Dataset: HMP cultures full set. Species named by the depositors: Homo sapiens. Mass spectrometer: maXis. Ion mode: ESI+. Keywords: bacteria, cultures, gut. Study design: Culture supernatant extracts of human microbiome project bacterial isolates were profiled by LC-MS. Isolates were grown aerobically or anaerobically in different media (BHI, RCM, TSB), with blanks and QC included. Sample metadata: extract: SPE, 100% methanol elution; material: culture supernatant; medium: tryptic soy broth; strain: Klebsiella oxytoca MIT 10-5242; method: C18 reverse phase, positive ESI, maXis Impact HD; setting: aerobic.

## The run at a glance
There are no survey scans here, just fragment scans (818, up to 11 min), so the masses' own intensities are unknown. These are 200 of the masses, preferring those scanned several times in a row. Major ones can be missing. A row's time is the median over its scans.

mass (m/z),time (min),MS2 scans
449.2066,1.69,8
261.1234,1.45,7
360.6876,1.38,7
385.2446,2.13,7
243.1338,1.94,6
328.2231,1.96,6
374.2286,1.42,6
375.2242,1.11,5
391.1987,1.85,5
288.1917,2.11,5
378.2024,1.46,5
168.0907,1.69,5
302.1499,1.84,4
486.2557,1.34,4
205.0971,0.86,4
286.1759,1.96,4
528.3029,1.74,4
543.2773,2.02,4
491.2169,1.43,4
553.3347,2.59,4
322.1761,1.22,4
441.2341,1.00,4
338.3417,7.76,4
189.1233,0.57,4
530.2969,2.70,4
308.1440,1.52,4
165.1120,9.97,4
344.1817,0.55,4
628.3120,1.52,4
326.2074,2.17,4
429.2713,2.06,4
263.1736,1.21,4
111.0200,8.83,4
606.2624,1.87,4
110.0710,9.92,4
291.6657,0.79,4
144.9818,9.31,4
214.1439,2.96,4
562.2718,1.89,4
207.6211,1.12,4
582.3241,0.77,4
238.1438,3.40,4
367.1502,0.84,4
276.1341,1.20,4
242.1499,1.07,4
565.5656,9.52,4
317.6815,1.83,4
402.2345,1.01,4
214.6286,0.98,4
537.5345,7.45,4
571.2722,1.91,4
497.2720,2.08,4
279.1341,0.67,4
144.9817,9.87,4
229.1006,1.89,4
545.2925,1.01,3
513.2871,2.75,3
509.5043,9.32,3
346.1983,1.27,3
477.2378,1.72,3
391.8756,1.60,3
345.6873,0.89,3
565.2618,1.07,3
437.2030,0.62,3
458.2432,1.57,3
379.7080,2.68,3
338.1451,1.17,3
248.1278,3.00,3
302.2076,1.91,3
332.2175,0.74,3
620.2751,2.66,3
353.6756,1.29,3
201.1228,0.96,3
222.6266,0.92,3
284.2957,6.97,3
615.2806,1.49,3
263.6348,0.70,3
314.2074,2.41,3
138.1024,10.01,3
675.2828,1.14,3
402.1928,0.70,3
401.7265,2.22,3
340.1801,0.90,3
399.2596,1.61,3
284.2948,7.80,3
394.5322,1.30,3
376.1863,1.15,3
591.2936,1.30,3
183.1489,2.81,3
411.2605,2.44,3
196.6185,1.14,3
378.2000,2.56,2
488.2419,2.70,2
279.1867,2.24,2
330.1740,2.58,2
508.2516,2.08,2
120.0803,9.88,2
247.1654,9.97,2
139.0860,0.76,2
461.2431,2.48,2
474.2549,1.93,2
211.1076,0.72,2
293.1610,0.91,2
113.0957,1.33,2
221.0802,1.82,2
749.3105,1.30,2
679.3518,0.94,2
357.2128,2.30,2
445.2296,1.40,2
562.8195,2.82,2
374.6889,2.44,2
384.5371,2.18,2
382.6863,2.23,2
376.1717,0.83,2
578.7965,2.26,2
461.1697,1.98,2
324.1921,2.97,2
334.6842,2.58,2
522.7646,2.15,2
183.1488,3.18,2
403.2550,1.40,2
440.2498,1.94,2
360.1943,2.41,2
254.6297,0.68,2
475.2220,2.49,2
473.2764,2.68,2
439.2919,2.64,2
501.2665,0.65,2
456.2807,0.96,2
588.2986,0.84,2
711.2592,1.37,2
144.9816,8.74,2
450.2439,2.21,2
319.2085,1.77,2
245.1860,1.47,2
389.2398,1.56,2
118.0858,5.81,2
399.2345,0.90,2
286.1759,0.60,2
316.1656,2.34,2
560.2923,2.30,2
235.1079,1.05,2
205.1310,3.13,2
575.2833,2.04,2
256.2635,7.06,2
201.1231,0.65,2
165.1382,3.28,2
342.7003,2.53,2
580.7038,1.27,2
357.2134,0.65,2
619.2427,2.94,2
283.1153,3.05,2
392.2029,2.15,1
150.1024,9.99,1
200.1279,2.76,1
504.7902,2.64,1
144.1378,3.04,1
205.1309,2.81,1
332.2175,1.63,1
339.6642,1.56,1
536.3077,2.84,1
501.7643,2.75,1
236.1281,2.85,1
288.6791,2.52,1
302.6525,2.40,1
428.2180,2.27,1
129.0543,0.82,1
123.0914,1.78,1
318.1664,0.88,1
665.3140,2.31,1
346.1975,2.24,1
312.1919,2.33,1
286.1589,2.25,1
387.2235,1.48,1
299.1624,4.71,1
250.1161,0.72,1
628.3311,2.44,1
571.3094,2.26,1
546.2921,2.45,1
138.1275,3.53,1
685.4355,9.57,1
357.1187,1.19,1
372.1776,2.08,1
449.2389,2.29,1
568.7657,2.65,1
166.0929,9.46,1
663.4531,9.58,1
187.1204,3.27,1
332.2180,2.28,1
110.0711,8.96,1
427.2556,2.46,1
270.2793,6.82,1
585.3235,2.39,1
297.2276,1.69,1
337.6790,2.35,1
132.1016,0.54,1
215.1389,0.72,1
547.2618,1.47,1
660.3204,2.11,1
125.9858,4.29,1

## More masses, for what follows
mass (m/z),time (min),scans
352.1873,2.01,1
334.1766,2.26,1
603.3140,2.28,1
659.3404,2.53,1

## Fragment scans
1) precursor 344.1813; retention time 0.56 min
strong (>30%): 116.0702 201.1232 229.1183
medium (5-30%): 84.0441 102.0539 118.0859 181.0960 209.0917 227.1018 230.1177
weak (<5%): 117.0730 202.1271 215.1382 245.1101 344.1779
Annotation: Tentatively Val-Glu-Pro, CC(C)C(N)C(=O)NC(CCC(=O)O)C(=O)N1CCCC1C(=O)O or a related isomer (C15H25N3O6, [M+H]+). Class: Carboxylic acids and derivatives.
Assigned peaks: 230.1177 C14H16NO2+; 229.1183 C10H17N2O4+; 227.1018 C10H15N2O4+; 209.0917 C10H13N2O3+; 201.1232 C9H17N2O3+; 181.0960 C9H13N2O2+; 118.0859 C5H12NO2+; 116.0702 C5H10NO2+; 102.0539 C4H8NO2+; 84.0441 C4H6NO+

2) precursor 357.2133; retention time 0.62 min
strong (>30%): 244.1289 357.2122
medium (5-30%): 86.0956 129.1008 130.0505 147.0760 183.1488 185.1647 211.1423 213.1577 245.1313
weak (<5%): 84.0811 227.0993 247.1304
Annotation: Tentatively Ile-Pro-Gln, CCC(C)C(N)C(=O)N1CCCC1C(=O)NC(CCC(N)=O)C(=O)O or a related isomer (C16H28N4O5, [M+H]+).
Ranked candidates for C16H28N4O5 [M+H]+: Ile-Pro-Gln, CCC(C)C(N)C(=O)N1CCCC1C(=O)NC(CCC(N)=O)C(=O)O 26%; Leu-Pro-Gln, CC(C)CC(N)C(=O)N1CCCC1C(=O)NC(CCC(N)=O)C(=O)O 15%; none of these 59%
Assigned peaks: 357.2122 C16H29N4O5+ (precursor); 244.1289 C10H18N3O4+; 213.1577 C11H21N2O2+; 211.1423 C11H19N2O2+; 185.1647 C10H21N2O+; 183.1488 C10H19N2O+; 147.0760 C5H11N2O3+; 130.0505 C5H8NO3+; 129.1008 C6H13N2O+; 86.0956 C5H12N+; 84.0811 C5H10N+

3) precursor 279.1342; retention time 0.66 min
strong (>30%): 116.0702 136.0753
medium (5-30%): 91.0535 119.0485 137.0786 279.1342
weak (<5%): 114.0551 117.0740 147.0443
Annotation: C14H18N2O4, seen as [M+H]+. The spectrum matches tyrosyl-proline, NC(Cc1ccc(O)cc1)C(=O)N1CCCC1C(=O)O (MSI level 2). Class: Organic acids and derivatives / Carboxylic acids and derivatives.
Assigned peaks: 279.1342 C14H19N2O4+ (precursor); 147.0443 C9H7O2+; 136.0753 C8H10NO+ tyrosine immonium; 119.0485 C8H7O+; 116.0702 C5H10NO2+ (*N1CCCC1C(=O)O); 114.0551 C5H8NO2+ (*N1CCCC1C(=O)O); 91.0535 C7H7+ benzyl/tropylium

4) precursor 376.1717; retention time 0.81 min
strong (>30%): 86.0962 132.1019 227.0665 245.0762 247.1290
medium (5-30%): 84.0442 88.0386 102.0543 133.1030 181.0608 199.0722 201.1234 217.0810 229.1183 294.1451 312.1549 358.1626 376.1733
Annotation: Tentatively Glu-Asp-Ile, CCC(C)C(NC(=O)C(CC(=O)O)NC(=O)C(N)CCC(=O)O)C(=O)O or a related isomer (C15H25N3O8, [M+H]+).
Ranked candidates for C15H25N3O8 [M+H]+: Glu-Asp-Ile, CCC(C)C(NC(=O)C(CC(=O)O)NC(=O)C(N)CCC(=O)O)C(=O)O 28%; Glu-Asp-Leu, CC(C)CC(NC(=O)C(CC(=O)O)NC(=O)C(N)CCC(=O)O)C(=O)O 5%; none of these 67%
Assigned peaks: 376.1733 C15H26N3O8+ (precursor); 358.1626 C15H24N3O7+ loss of H2O; 312.1549 C14H22N3O5+ loss of CH2O2 + H2O; 294.1451 C14H20N3O4+; 247.1290 C10H19N2O5+; 245.0762 C9H13N2O6+; 229.1183 C10H17N2O4+; 227.0665 C9H11N2O5+; 217.0810 C8H13N2O5+; 201.1234 C9H17N2O3+; 199.0722 C8H11N2O4+; 181.0608 C8H9N2O3+; 132.1019 C6H14NO2+; 102.0543 C4H8NO2+; 88.0386 C3H6NO2+; 86.0962 C5H12N+; 84.0442 C4H6NO+

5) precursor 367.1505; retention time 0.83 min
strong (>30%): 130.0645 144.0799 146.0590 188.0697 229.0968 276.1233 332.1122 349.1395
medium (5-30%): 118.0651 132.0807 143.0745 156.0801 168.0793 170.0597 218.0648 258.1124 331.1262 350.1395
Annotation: [M+H]+ of C17H22N2O7; probably 1-beta-D-Glucopyranosyl-L-tryptophan, NC(Cc1cn(C2OC(CO)C(O)C(O)C2O)c2ccccc12)C(=O)O or a near isomer.
Assigned peaks: 349.1395 C17H21N2O6+ loss of H2O; 332.1122 C17H18NO6+ loss of H2O + NH3; 331.1262 C17H19N2O5+ loss of 2 H2O; 276.1233 C15H18NO4+ loss of C2H5NO3; 258.1124 C15H16NO3+; 229.0968 C13H13N2O2+; 218.0648 C8H12NO6+; 188.0697 C11H10NO2+; 170.0597 C11H8NO+; 168.0793 C12H10N+; 156.0801 C11H10N+; 146.0590 C9H8NO+; 144.0799 C10H10N+; 132.0807 C9H10N+; 130.0645 C9H8N+; 118.0651 C8H8N+

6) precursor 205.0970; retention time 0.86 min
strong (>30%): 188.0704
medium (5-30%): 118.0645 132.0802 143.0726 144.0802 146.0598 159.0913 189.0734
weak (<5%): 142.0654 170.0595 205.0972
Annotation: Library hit: Tryptophan; C11H12N2O2; [M+H]+; NC(Cc1c[nH]c2ccccc12)C(=O)O. Ambiguous: O=C(O)CNCc1c[nH]c2ccccc12 fits too.
Assigned peaks: 205.0972 C11H13N2O2+ (precursor); 188.0704 C11H10NO2+ loss of NH3; 170.0595 C11H8NO+ loss of H2O + NH3; 159.0913 C10H11N2+ loss of CH2O2; 146.0598 C9H8NO+ loss of C2H5NO; 144.0802 C10H10N+ loss of CH3NO2; 142.0654 C10H8N+ loss of CH5NO2; 132.0802 C9H10N+ loss of C2H3NO2; 118.0645 C8H8N+ loss of C3H5NO2

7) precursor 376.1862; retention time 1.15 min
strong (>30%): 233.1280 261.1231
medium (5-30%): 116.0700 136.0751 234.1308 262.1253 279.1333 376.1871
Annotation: [M+H]+ of C19H25N3O5; probably Pro-Tyr-Pro, O=C(NC(Cc1ccc(O)cc1)C(=O)N1CCCC1C(=O)O)C1CCCN1 or a near isomer.
Assigned peaks: 376.1871 C19H26N3O5+ (precursor); 279.1333 C14H19N2O4+ loss of C5H7NO; 261.1231 C14H17N2O3+; 233.1280 C13H17N2O2+; 136.0751 C8H10NO+; 116.0700 C5H10NO2+

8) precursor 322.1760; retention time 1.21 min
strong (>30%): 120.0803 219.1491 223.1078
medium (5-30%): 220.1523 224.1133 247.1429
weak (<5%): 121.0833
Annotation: [M+H]+ of C16H23N3O4; probably Val-Phe-Gly, CC(C)C(N)C(=O)NC(Cc1ccccc1)C(=O)NCC(=O)O or a near isomer. Class: Polypeptides.
Assigned peaks: 247.1429 C14H19N2O2+ loss of C2H5NO2; 223.1078 C11H15N2O3+ loss of C5H9NO; 219.1491 C13H19N2O+; 120.0803 C8H10N+

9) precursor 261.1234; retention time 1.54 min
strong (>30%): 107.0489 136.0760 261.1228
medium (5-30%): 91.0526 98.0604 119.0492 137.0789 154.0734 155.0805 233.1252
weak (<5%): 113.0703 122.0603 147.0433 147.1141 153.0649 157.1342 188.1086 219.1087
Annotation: Formula C14H16N2O3, ion [M+H]+. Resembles cyclo(tyrosyl-prolyl) (O=C1C(Cc2ccc(O)cc2)N=C(O)C2CCCN12) but not peak for peak; possibly an isomer.
Assigned peaks: 261.1228 C14H17N2O3+ (precursor); 155.0805 C7H11N2O2+; 154.0734 C7H10N2O2+•; 153.0649 C7H9N2O2+; 147.0433 C9H7O2+; 136.0760 C8H10NO+; 122.0603 C7H8NO+; 119.0492 C8H7O+; 113.0703 C5H9N2O+; 107.0489 C7H7O+; 98.0604 C5H8NO+

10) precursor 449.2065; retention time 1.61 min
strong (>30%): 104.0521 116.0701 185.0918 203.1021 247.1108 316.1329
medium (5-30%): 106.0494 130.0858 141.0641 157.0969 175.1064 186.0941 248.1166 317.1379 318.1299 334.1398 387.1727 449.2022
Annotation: [M+H]+ of C18H32N4O7S; probably CSCCC(NC(=O)C(NC(=O)C(N)C(C)O)C(C)O)C(=O)N1CCCC1C(=O)O or a near isomer. Class: Carboxylic acids and derivatives.
Assigned peaks: 449.2022 C18H33N4O7S+ (precursor); 316.1329 C13H22N3O4S+; 247.1108 C10H19N2O3S+; 203.1021 C8H15N2O4+; 185.0918 C8H13N2O3+; 175.1064 C7H15N2O3+; 157.0969 C7H13N2O2+; 130.0858 C6H12NO2+; 116.0701 C5H10NO2+; 106.0494 C3H8NO3+; 104.0521 C4H10NS+

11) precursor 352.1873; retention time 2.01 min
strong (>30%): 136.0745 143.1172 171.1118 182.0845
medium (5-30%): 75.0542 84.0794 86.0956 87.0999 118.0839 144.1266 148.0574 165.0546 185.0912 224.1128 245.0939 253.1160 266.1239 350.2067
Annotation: Tentatively Gly-Leu-Tyr, CC(C)CC(NC(=O)CN)C(=O)NC(Cc1ccc(O)cc1)C(=O)O or a related isomer (C17H25N3O5, [M+H]+).
Ranked candidates for C17H25N3O5 [M+H]+: Gly-Leu-Tyr, CC(C)CC(NC(=O)CN)C(=O)NC(Cc1ccc(O)cc1)C(=O)O 29%; Gly-Ile-Tyr, CCC(C)C(NC(=O)CN)C(=O)NC(Cc1ccc(O)cc1)C(=O)O 16%; none of these 55%
Assigned peaks: 253.1160 C12H17N2O4+ loss of C5H9NO; 185.0912 C8H13N2O3+; 182.0845 C12H10N2+•; 171.1118 C8H15N2O2+; 165.0546 C9H9O3+; 143.1172 C7H15N2O+; 136.0745 C8H10NO+; 86.0956 C5H12N+; 84.0794 C5H10N+; 75.0542 C2H7N2O+

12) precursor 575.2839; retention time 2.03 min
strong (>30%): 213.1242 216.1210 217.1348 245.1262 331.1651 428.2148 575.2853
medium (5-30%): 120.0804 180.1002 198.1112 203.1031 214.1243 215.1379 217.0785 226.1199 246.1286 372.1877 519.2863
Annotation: Tentatively NC(=O)CCC(NC(=O)C1CCCN1C(=O)C1CCCN1C(=O)C(N)Cc1ccccc1)C(=O)NC(CO)C(=O)O or a related isomer (C27H38N6O8, [M+H]+).
Assigned peaks: 575.2853 C27H39N6O8+ (precursor); 372.1877 C15H26N5O6+; 331.1651 C18H23N2O4+; 215.1379 C10H19N2O3+; 213.1242 C10H17N2O3+; 198.1112 C10H16NO3+; 120.0804 C8H10N+

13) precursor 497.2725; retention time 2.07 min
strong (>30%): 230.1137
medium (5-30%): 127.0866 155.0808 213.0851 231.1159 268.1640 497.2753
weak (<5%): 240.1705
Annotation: Tentatively CCC(C)C(NC(=O)C1CCCN1C(=O)CN)C(=O)N1CCCC1C(=O)NC(CC(N)=O)C(=O)O or a related isomer (C22H36N6O7, [M+H]+). Class: Polypeptides.
Assigned peaks: 497.2753 C22H37N6O7+ (precursor); 268.1640 C13H22N3O3+; 240.1705 C12H22N3O2+; 230.1137 C9H16N3O4+; 155.0808 C7H11N2O2+; 127.0866 C6H11N2O+

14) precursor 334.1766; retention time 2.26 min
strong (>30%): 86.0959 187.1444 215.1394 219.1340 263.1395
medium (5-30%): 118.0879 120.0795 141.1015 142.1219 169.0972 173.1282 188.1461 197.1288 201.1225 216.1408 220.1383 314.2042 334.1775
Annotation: [M+H]+ of C17H23N3O4; probably Ala-Pro-Phe, CC(N)C(=O)N1CCCC1C(=O)NC(Cc1ccccc1)C(=O)O or a near isomer.
Assigned peaks: 334.1775 C17H24N3O4+ (precursor); 263.1395 C14H19N2O3+ loss of C3H5NO; 219.1340 C9H19N2O4+; 215.1394 C10H19N2O3+; 201.1225 C9H17N2O3+; 197.1288 C10H17N2O2+; 187.1444 C9H19N2O2+; 173.1282 C8H17N2O2+; 169.0972 C8H13N2O2+; 142.1219 C8H16NO+; 141.1015 C7H13N2O+; 120.0795 C8H10N+; 86.0959 C5H12N+

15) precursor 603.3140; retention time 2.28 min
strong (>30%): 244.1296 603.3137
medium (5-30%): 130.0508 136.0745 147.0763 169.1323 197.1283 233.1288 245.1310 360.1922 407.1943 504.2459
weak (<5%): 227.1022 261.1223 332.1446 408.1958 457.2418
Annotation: [M+H]+ of C29H42N6O8; probably CC(C)C(N)C(=O)N1CCCC1C(=O)NC(Cc1ccc(O)cc1)C(=O)N1CCCC1C(=O)NC(CCC(N)=O)C(=O)O or a near isomer. Class: Polypeptides.
Assigned peaks: 603.3137 C29H43N6O8+ (precursor); 504.2459 C24H34N5O7+ loss of C5H9NO; 233.1288 C13H17N2O2+; 197.1283 C10H17N2O2+; 169.1323 C9H17N2O+; 147.0763 C5H11N2O3+; 136.0745 C8H10NO+

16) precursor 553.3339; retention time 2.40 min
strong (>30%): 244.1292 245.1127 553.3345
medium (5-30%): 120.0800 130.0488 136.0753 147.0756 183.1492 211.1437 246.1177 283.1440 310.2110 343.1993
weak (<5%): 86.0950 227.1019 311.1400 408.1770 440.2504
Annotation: Tentatively CC(C)CC(N)C(=O)N1CCCC1C(=O)NC(C(=O)N1CCCC1C(=O)NC(CCC(N)=O)C(=O)O)C(C)C or a related isomer (C26H44N6O7, [M+H]+).
Assigned peaks: 553.3345 C26H45N6O7+ (precursor); 310.2110 C16H28N3O3+; 283.1440 C17H19N2O2+; 244.1292 C10H18N3O4+; 211.1437 C11H19N2O2+; 183.1492 C10H19N2O+; 147.0756 C5H11N2O3+; 136.0753 C8H10NO+; 130.0488 C5H8NO3+; 120.0800 C8H10N+

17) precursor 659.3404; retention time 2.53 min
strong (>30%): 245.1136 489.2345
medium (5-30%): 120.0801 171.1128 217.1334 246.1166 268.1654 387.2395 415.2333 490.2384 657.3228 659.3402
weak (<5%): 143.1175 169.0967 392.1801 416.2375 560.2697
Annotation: [M+H]+ of C32H46N6O9; probably CC(NC(=O)C(N)C(C)C)C(=O)N1CCCC1C(=O)NC(Cc1ccccc1)C(=O)N1CCCC1C(=O)NC(CCC(=O)O)C(=O)O or a near isomer. Class: Carboxylic acids and derivatives.
Assigned peaks: 659.3402 C32H47N6O9+ (precursor); 560.2697 C27H38N5O8+ loss of C5H9NO; 268.1654 C13H22N3O3+; 217.1334 C13H17N2O+; 171.1128 C8H15N2O2+; 120.0801 C8H10N+

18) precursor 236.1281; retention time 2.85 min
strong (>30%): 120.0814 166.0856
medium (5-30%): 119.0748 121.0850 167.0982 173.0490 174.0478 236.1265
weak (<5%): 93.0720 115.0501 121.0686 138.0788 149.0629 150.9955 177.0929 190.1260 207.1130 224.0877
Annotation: Neutral formula C13H17NO3 ([M+H]+); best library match Phe-C4:0, SMILES O=C(O)C(Cc1ccccc1)NC(=O)CCC. A positional isomer or stereoisomer could give the same spectrum.
Assigned peaks: 236.1265 C13H18NO3+ (precursor); 166.0856 C9H12NO2+ (*NC(Cc1ccccc1)C(=O)O); 120.0814 C8H10N+ phenylalanine immonium

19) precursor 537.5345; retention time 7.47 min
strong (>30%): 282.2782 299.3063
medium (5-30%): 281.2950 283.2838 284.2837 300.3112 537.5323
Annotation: Tentatively N-[2-(hexadecanoylamino)ethyl]hexadecanamide, CCCCCCCCCCCCCCCC(=O)NCCNC(=O)CCCCCCCCCCCCCCC or a related isomer (C34H68N2O2, [M+H]+). Class: Fatty Acyls.
Assigned peaks: 537.5323 C34H69N2O2+ (precursor); 299.3063 C18H39N2O+; 282.2782 C18H36NO+; 281.2950 C18H37N2+

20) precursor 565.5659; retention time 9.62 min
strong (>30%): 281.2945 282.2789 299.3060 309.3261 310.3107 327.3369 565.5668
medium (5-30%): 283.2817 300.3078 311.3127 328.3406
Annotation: [M+H]+ of C36H72N2O2; probably N-[2-(hexadecanoylamino)ethyl]octadecanamide, CCCCCCCCCCCCCCCCCC(=O)NCCNC(=O)CCCCCCCCCCCCCCC or a near isomer. Class: Fatty Acyls.
Assigned peaks: 565.5668 C36H73N2O2+ (precursor); 327.3369 C20H43N2O+; 310.3107 C20H40NO+; 309.3261 C20H41N2+; 299.3060 C18H39N2O+; 282.2789 C18H36NO+; 281.2945 C18H37N2+

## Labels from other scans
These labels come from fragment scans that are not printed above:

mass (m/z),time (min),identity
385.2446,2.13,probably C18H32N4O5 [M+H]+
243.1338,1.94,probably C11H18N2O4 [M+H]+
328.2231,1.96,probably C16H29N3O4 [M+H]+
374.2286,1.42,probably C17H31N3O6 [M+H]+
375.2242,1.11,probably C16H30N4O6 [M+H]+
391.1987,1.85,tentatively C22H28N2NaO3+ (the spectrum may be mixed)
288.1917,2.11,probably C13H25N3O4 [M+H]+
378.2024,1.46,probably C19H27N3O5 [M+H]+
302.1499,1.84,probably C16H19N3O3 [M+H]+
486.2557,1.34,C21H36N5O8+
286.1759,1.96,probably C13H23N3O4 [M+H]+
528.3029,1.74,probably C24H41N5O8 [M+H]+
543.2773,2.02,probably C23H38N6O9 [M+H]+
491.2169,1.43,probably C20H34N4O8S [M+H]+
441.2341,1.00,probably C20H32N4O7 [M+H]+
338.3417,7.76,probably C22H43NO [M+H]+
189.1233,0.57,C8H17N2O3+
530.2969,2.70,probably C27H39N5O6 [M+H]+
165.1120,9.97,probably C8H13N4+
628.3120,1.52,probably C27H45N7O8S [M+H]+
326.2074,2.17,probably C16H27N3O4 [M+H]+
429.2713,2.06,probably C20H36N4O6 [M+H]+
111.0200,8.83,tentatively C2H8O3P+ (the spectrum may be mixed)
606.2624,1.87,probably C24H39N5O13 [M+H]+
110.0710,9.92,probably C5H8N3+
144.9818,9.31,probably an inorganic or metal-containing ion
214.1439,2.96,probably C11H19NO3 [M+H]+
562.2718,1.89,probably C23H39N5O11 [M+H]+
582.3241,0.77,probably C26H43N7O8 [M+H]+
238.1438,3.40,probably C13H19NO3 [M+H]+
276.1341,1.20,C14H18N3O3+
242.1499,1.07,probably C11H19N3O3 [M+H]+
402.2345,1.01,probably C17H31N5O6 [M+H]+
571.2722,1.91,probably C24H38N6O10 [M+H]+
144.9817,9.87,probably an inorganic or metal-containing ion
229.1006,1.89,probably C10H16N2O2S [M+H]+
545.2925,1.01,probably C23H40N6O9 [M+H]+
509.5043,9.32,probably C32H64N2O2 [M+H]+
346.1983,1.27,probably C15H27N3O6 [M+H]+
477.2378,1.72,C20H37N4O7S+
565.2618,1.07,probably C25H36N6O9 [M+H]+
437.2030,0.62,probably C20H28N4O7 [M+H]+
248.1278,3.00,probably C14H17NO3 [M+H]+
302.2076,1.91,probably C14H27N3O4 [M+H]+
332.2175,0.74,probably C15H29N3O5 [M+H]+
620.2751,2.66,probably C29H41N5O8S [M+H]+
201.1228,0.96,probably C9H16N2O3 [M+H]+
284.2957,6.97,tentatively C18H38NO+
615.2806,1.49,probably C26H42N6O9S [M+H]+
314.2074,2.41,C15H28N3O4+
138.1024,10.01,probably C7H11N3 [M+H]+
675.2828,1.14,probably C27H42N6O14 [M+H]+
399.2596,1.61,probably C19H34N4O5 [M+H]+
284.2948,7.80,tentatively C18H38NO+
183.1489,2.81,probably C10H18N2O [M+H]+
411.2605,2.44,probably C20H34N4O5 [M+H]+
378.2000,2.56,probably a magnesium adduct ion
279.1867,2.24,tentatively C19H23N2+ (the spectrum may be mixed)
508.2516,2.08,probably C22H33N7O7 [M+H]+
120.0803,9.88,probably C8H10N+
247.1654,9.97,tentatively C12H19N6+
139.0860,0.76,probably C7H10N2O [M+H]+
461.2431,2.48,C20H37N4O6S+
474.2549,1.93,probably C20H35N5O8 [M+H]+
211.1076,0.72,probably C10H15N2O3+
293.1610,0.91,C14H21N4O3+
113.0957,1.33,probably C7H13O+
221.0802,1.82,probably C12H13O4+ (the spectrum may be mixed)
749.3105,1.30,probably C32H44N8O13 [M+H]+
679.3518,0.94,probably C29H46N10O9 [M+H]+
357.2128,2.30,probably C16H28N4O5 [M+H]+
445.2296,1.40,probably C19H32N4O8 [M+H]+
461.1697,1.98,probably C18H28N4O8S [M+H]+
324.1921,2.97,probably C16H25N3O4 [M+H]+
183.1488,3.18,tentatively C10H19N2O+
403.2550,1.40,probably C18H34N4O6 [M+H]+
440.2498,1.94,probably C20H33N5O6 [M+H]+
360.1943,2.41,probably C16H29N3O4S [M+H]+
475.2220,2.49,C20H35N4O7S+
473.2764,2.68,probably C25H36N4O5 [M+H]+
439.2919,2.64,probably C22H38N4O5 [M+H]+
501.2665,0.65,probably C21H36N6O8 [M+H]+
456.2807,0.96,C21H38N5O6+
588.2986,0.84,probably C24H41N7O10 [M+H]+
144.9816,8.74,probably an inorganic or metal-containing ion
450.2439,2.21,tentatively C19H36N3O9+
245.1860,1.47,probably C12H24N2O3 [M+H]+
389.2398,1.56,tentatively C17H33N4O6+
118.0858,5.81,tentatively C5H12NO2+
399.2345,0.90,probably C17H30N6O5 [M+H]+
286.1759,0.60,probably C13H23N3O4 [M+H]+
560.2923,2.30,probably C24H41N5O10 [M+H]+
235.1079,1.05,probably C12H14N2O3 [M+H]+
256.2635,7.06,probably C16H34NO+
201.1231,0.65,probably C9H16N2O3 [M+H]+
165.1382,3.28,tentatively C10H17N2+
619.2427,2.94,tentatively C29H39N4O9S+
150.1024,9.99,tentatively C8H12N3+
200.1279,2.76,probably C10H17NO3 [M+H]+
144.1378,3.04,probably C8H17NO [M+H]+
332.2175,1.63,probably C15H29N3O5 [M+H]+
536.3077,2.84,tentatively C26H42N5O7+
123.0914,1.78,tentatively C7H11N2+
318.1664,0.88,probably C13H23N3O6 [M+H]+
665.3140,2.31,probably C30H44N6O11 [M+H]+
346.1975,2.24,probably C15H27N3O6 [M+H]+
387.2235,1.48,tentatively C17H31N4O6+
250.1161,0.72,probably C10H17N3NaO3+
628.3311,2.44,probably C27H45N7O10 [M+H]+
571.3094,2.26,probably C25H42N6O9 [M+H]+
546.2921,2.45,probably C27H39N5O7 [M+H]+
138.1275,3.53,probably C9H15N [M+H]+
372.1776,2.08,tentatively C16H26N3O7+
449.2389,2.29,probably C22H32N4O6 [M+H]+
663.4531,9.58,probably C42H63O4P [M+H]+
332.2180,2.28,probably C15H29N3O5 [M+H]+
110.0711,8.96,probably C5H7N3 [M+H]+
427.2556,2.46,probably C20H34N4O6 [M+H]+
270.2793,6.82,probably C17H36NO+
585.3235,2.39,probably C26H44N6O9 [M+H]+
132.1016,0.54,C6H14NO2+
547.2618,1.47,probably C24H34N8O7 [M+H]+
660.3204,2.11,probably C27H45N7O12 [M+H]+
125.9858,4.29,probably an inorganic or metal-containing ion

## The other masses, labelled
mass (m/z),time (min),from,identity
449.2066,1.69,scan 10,"likely CSCCC(NC(=O)C(NC(=O)C(N)C(C)O)C(C)O)C(=O)N1CCCC1C(=O)O or an isomer, C18H32N4O7S [M+H]+"
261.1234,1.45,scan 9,"tentatively cyclo(tyrosyl-prolyl) or an isomer, C14H16N2O3 [M+H]+"
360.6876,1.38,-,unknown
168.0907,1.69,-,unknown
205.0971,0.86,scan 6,"putatively Tryptophan or an isomer, C11H12N2O2 [M+H]+"
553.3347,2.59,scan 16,"tentatively CC(C)CC(N)C(=O)N1CCCC1C(=O)NC(C(=O)N1CCCC1C(=O)NC(CCC(N)=O)C(=O)O)C(C)C or an isomer, C26H44N6O7 [M+H]+"
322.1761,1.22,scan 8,"likely Val-Phe-Gly or an isomer, C16H23N3O4 [M+H]+"
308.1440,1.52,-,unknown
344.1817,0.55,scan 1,"tentatively Val-Glu-Pro or an isomer, C15H25N3O6 [M+H]+"
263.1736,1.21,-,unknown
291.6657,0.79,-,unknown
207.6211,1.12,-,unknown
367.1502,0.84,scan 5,"likely 1-beta-D-Glucopyranosyl-L-tryptophan or an isomer, C17H22N2O7 [M+H]+"
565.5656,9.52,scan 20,"likely N-[2-(hexadecanoylamino)ethyl]octadecanamide or an isomer, C36H72N2O2 [M+H]+, usually a lab contaminant"
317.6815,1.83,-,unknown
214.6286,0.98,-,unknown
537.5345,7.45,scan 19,"tentatively N-[2-(hexadecanoylamino)ethyl]hexadecanamide or an isomer, C34H68N2O2 [M+H]+, usually a lab contaminant"
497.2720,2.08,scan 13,"tentatively CCC(C)C(NC(=O)C1CCCN1C(=O)CN)C(=O)N1CCCC1C(=O)NC(CC(N)=O)C(=O)O or an isomer, C22H36N6O7 [M+H]+"
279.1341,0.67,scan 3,"putatively tyrosyl-proline, C14H18N2O4 [M+H]+"
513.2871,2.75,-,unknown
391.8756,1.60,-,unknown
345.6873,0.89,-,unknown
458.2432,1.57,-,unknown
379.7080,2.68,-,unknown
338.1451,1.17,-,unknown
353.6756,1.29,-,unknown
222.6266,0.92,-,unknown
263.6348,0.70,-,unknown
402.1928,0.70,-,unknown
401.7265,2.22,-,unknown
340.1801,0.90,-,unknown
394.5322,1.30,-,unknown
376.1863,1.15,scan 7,"likely Pro-Tyr-Pro or an isomer, C19H25N3O5 [M+H]+"
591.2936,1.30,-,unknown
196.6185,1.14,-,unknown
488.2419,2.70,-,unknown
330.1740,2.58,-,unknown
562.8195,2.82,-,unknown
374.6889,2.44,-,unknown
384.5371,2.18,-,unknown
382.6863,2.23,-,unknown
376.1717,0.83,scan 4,"tentatively Glu-Asp-Ile or an isomer, C15H25N3O8 [M+H]+"
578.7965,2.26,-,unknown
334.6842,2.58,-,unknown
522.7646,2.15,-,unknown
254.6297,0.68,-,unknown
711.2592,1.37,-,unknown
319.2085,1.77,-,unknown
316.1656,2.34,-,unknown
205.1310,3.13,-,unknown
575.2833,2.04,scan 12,"tentatively NC(=O)CCC(NC(=O)C1CCCN1C(=O)C1CCCN1C(=O)C(N)Cc1ccccc1)C(=O)NC(CO)C(=O)O or an isomer, C27H38N6O8 [M+H]+"
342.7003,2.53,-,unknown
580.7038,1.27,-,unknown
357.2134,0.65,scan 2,"tentatively Ile-Pro-Gln or an isomer, C16H28N4O5 [M+H]+"
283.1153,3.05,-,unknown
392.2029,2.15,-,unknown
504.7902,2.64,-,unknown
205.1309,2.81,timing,probably [M+Na]+ of the molecule that gives 183.1489 (C10H18N2O)
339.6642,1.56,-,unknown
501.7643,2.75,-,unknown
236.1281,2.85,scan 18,"putatively Phe-C4:0, C13H17NO3 [M+H]+"
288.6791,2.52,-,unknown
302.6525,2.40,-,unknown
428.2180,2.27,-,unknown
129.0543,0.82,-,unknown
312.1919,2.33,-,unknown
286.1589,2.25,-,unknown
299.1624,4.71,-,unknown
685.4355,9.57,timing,probably [M+Na]+ of the molecule that gives 663.4531 (C42H63O4P)
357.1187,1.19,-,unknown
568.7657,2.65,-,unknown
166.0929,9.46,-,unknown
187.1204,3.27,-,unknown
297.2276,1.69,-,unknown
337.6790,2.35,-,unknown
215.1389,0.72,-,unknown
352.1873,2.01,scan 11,"tentatively Gly-Leu-Tyr or an isomer, C17H25N3O5 [M+H]+"
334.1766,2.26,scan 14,"likely Ala-Pro-Phe or an isomer, C17H23N3O4 [M+H]+"
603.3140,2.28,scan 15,"likely CC(C)C(N)C(=O)N1CCCC1C(=O)NC(Cc1ccc(O)cc1)C(=O)N1CCCC1C(=O)NC(CCC(N)=O)C(=O)O or an isomer, C29H42N6O8 [M+H]+"
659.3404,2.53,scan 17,"likely CC(NC(=O)C(N)C(C)C)C(=O)N1CCCC1C(=O)NC(Cc1ccccc1)C(=O)N1CCCC1C(=O)NC(CCC(=O)O)C(=O)O or an isomer, C32H46N6O9 [M+H]+"

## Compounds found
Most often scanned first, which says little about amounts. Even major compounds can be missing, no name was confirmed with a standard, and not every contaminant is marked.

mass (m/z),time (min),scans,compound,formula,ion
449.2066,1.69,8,likely CSCCC(NC(=O)C(NC(=O)C(N)C(C)O)C(C)O)C(=O)N1CCCC1C(=O)O or an isomer,C18H32N4O7S,[M+H]+
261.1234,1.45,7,tentatively cyclo(tyrosyl-prolyl) or an isomer,C14H16N2O3,[M+H]+
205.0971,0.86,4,putatively Tryptophan or an isomer,C11H12N2O2,[M+H]+
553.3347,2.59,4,tentatively CC(C)CC(N)C(=O)N1CCCC1C(=O)NC(C(=O)N1CCCC1C(=O)NC(CCC(N)=O)C(=O)O)C(C)C or an isomer,C26H44N6O7,[M+H]+
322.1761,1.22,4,likely Val-Phe-Gly or an isomer,C16H23N3O4,[M+H]+
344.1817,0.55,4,tentatively Val-Glu-Pro or an isomer,C15H25N3O6,[M+H]+
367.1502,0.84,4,likely 1-beta-D-Glucopyranosyl-L-tryptophan or an isomer,C17H22N2O7,[M+H]+
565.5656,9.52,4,"likely N-[2-(hexadecanoylamino)ethyl]octadecanamide or an isomer, usually a lab contaminant",C36H72N2O2,[M+H]+
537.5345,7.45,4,"tentatively N-[2-(hexadecanoylamino)ethyl]hexadecanamide or an isomer, usually a lab contaminant",C34H68N2O2,[M+H]+
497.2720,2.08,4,tentatively CCC(C)C(NC(=O)C1CCCN1C(=O)CN)C(=O)N1CCCC1C(=O)NC(CC(N)=O)C(=O)O or an isomer,C22H36N6O7,[M+H]+
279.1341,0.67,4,putatively tyrosyl-proline,C14H18N2O4,[M+H]+
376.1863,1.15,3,likely Pro-Tyr-Pro or an isomer,C19H25N3O5,[M+H]+
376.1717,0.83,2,tentatively Glu-Asp-Ile or an isomer,C15H25N3O8,[M+H]+
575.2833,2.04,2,tentatively NC(=O)CCC(NC(=O)C1CCCN1C(=O)C1CCCN1C(=O)C(N)Cc1ccccc1)C(=O)NC(CO)C(=O)O or an isomer,C27H38N6O8,[M+H]+
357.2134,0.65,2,tentatively Ile-Pro-Gln or an isomer,C16H28N4O5,[M+H]+
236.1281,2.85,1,putatively Phe-C4:0,C13H17NO3,[M+H]+
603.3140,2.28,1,likely CC(C)C(N)C(=O)N1CCCC1C(=O)NC(Cc1ccc(O)cc1)C(=O)N1CCCC1C(=O)NC(CCC(N)=O)C(=O)O or an isomer,C29H42N6O8,[M+H]+
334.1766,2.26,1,likely Ala-Pro-Phe or an isomer,C17H23N3O4,[M+H]+
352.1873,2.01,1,tentatively Gly-Leu-Tyr or an isomer,C17H25N3O5,[M+H]+
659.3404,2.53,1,likely CC(NC(=O)C(N)C(C)C)C(=O)N1CCCC1C(=O)NC(Cc1ccccc1)C(=O)N1CCCC1C(=O)NC(CCC(=O)O)C(=O)O or an isomer,C32H46N6O9,[M+H]+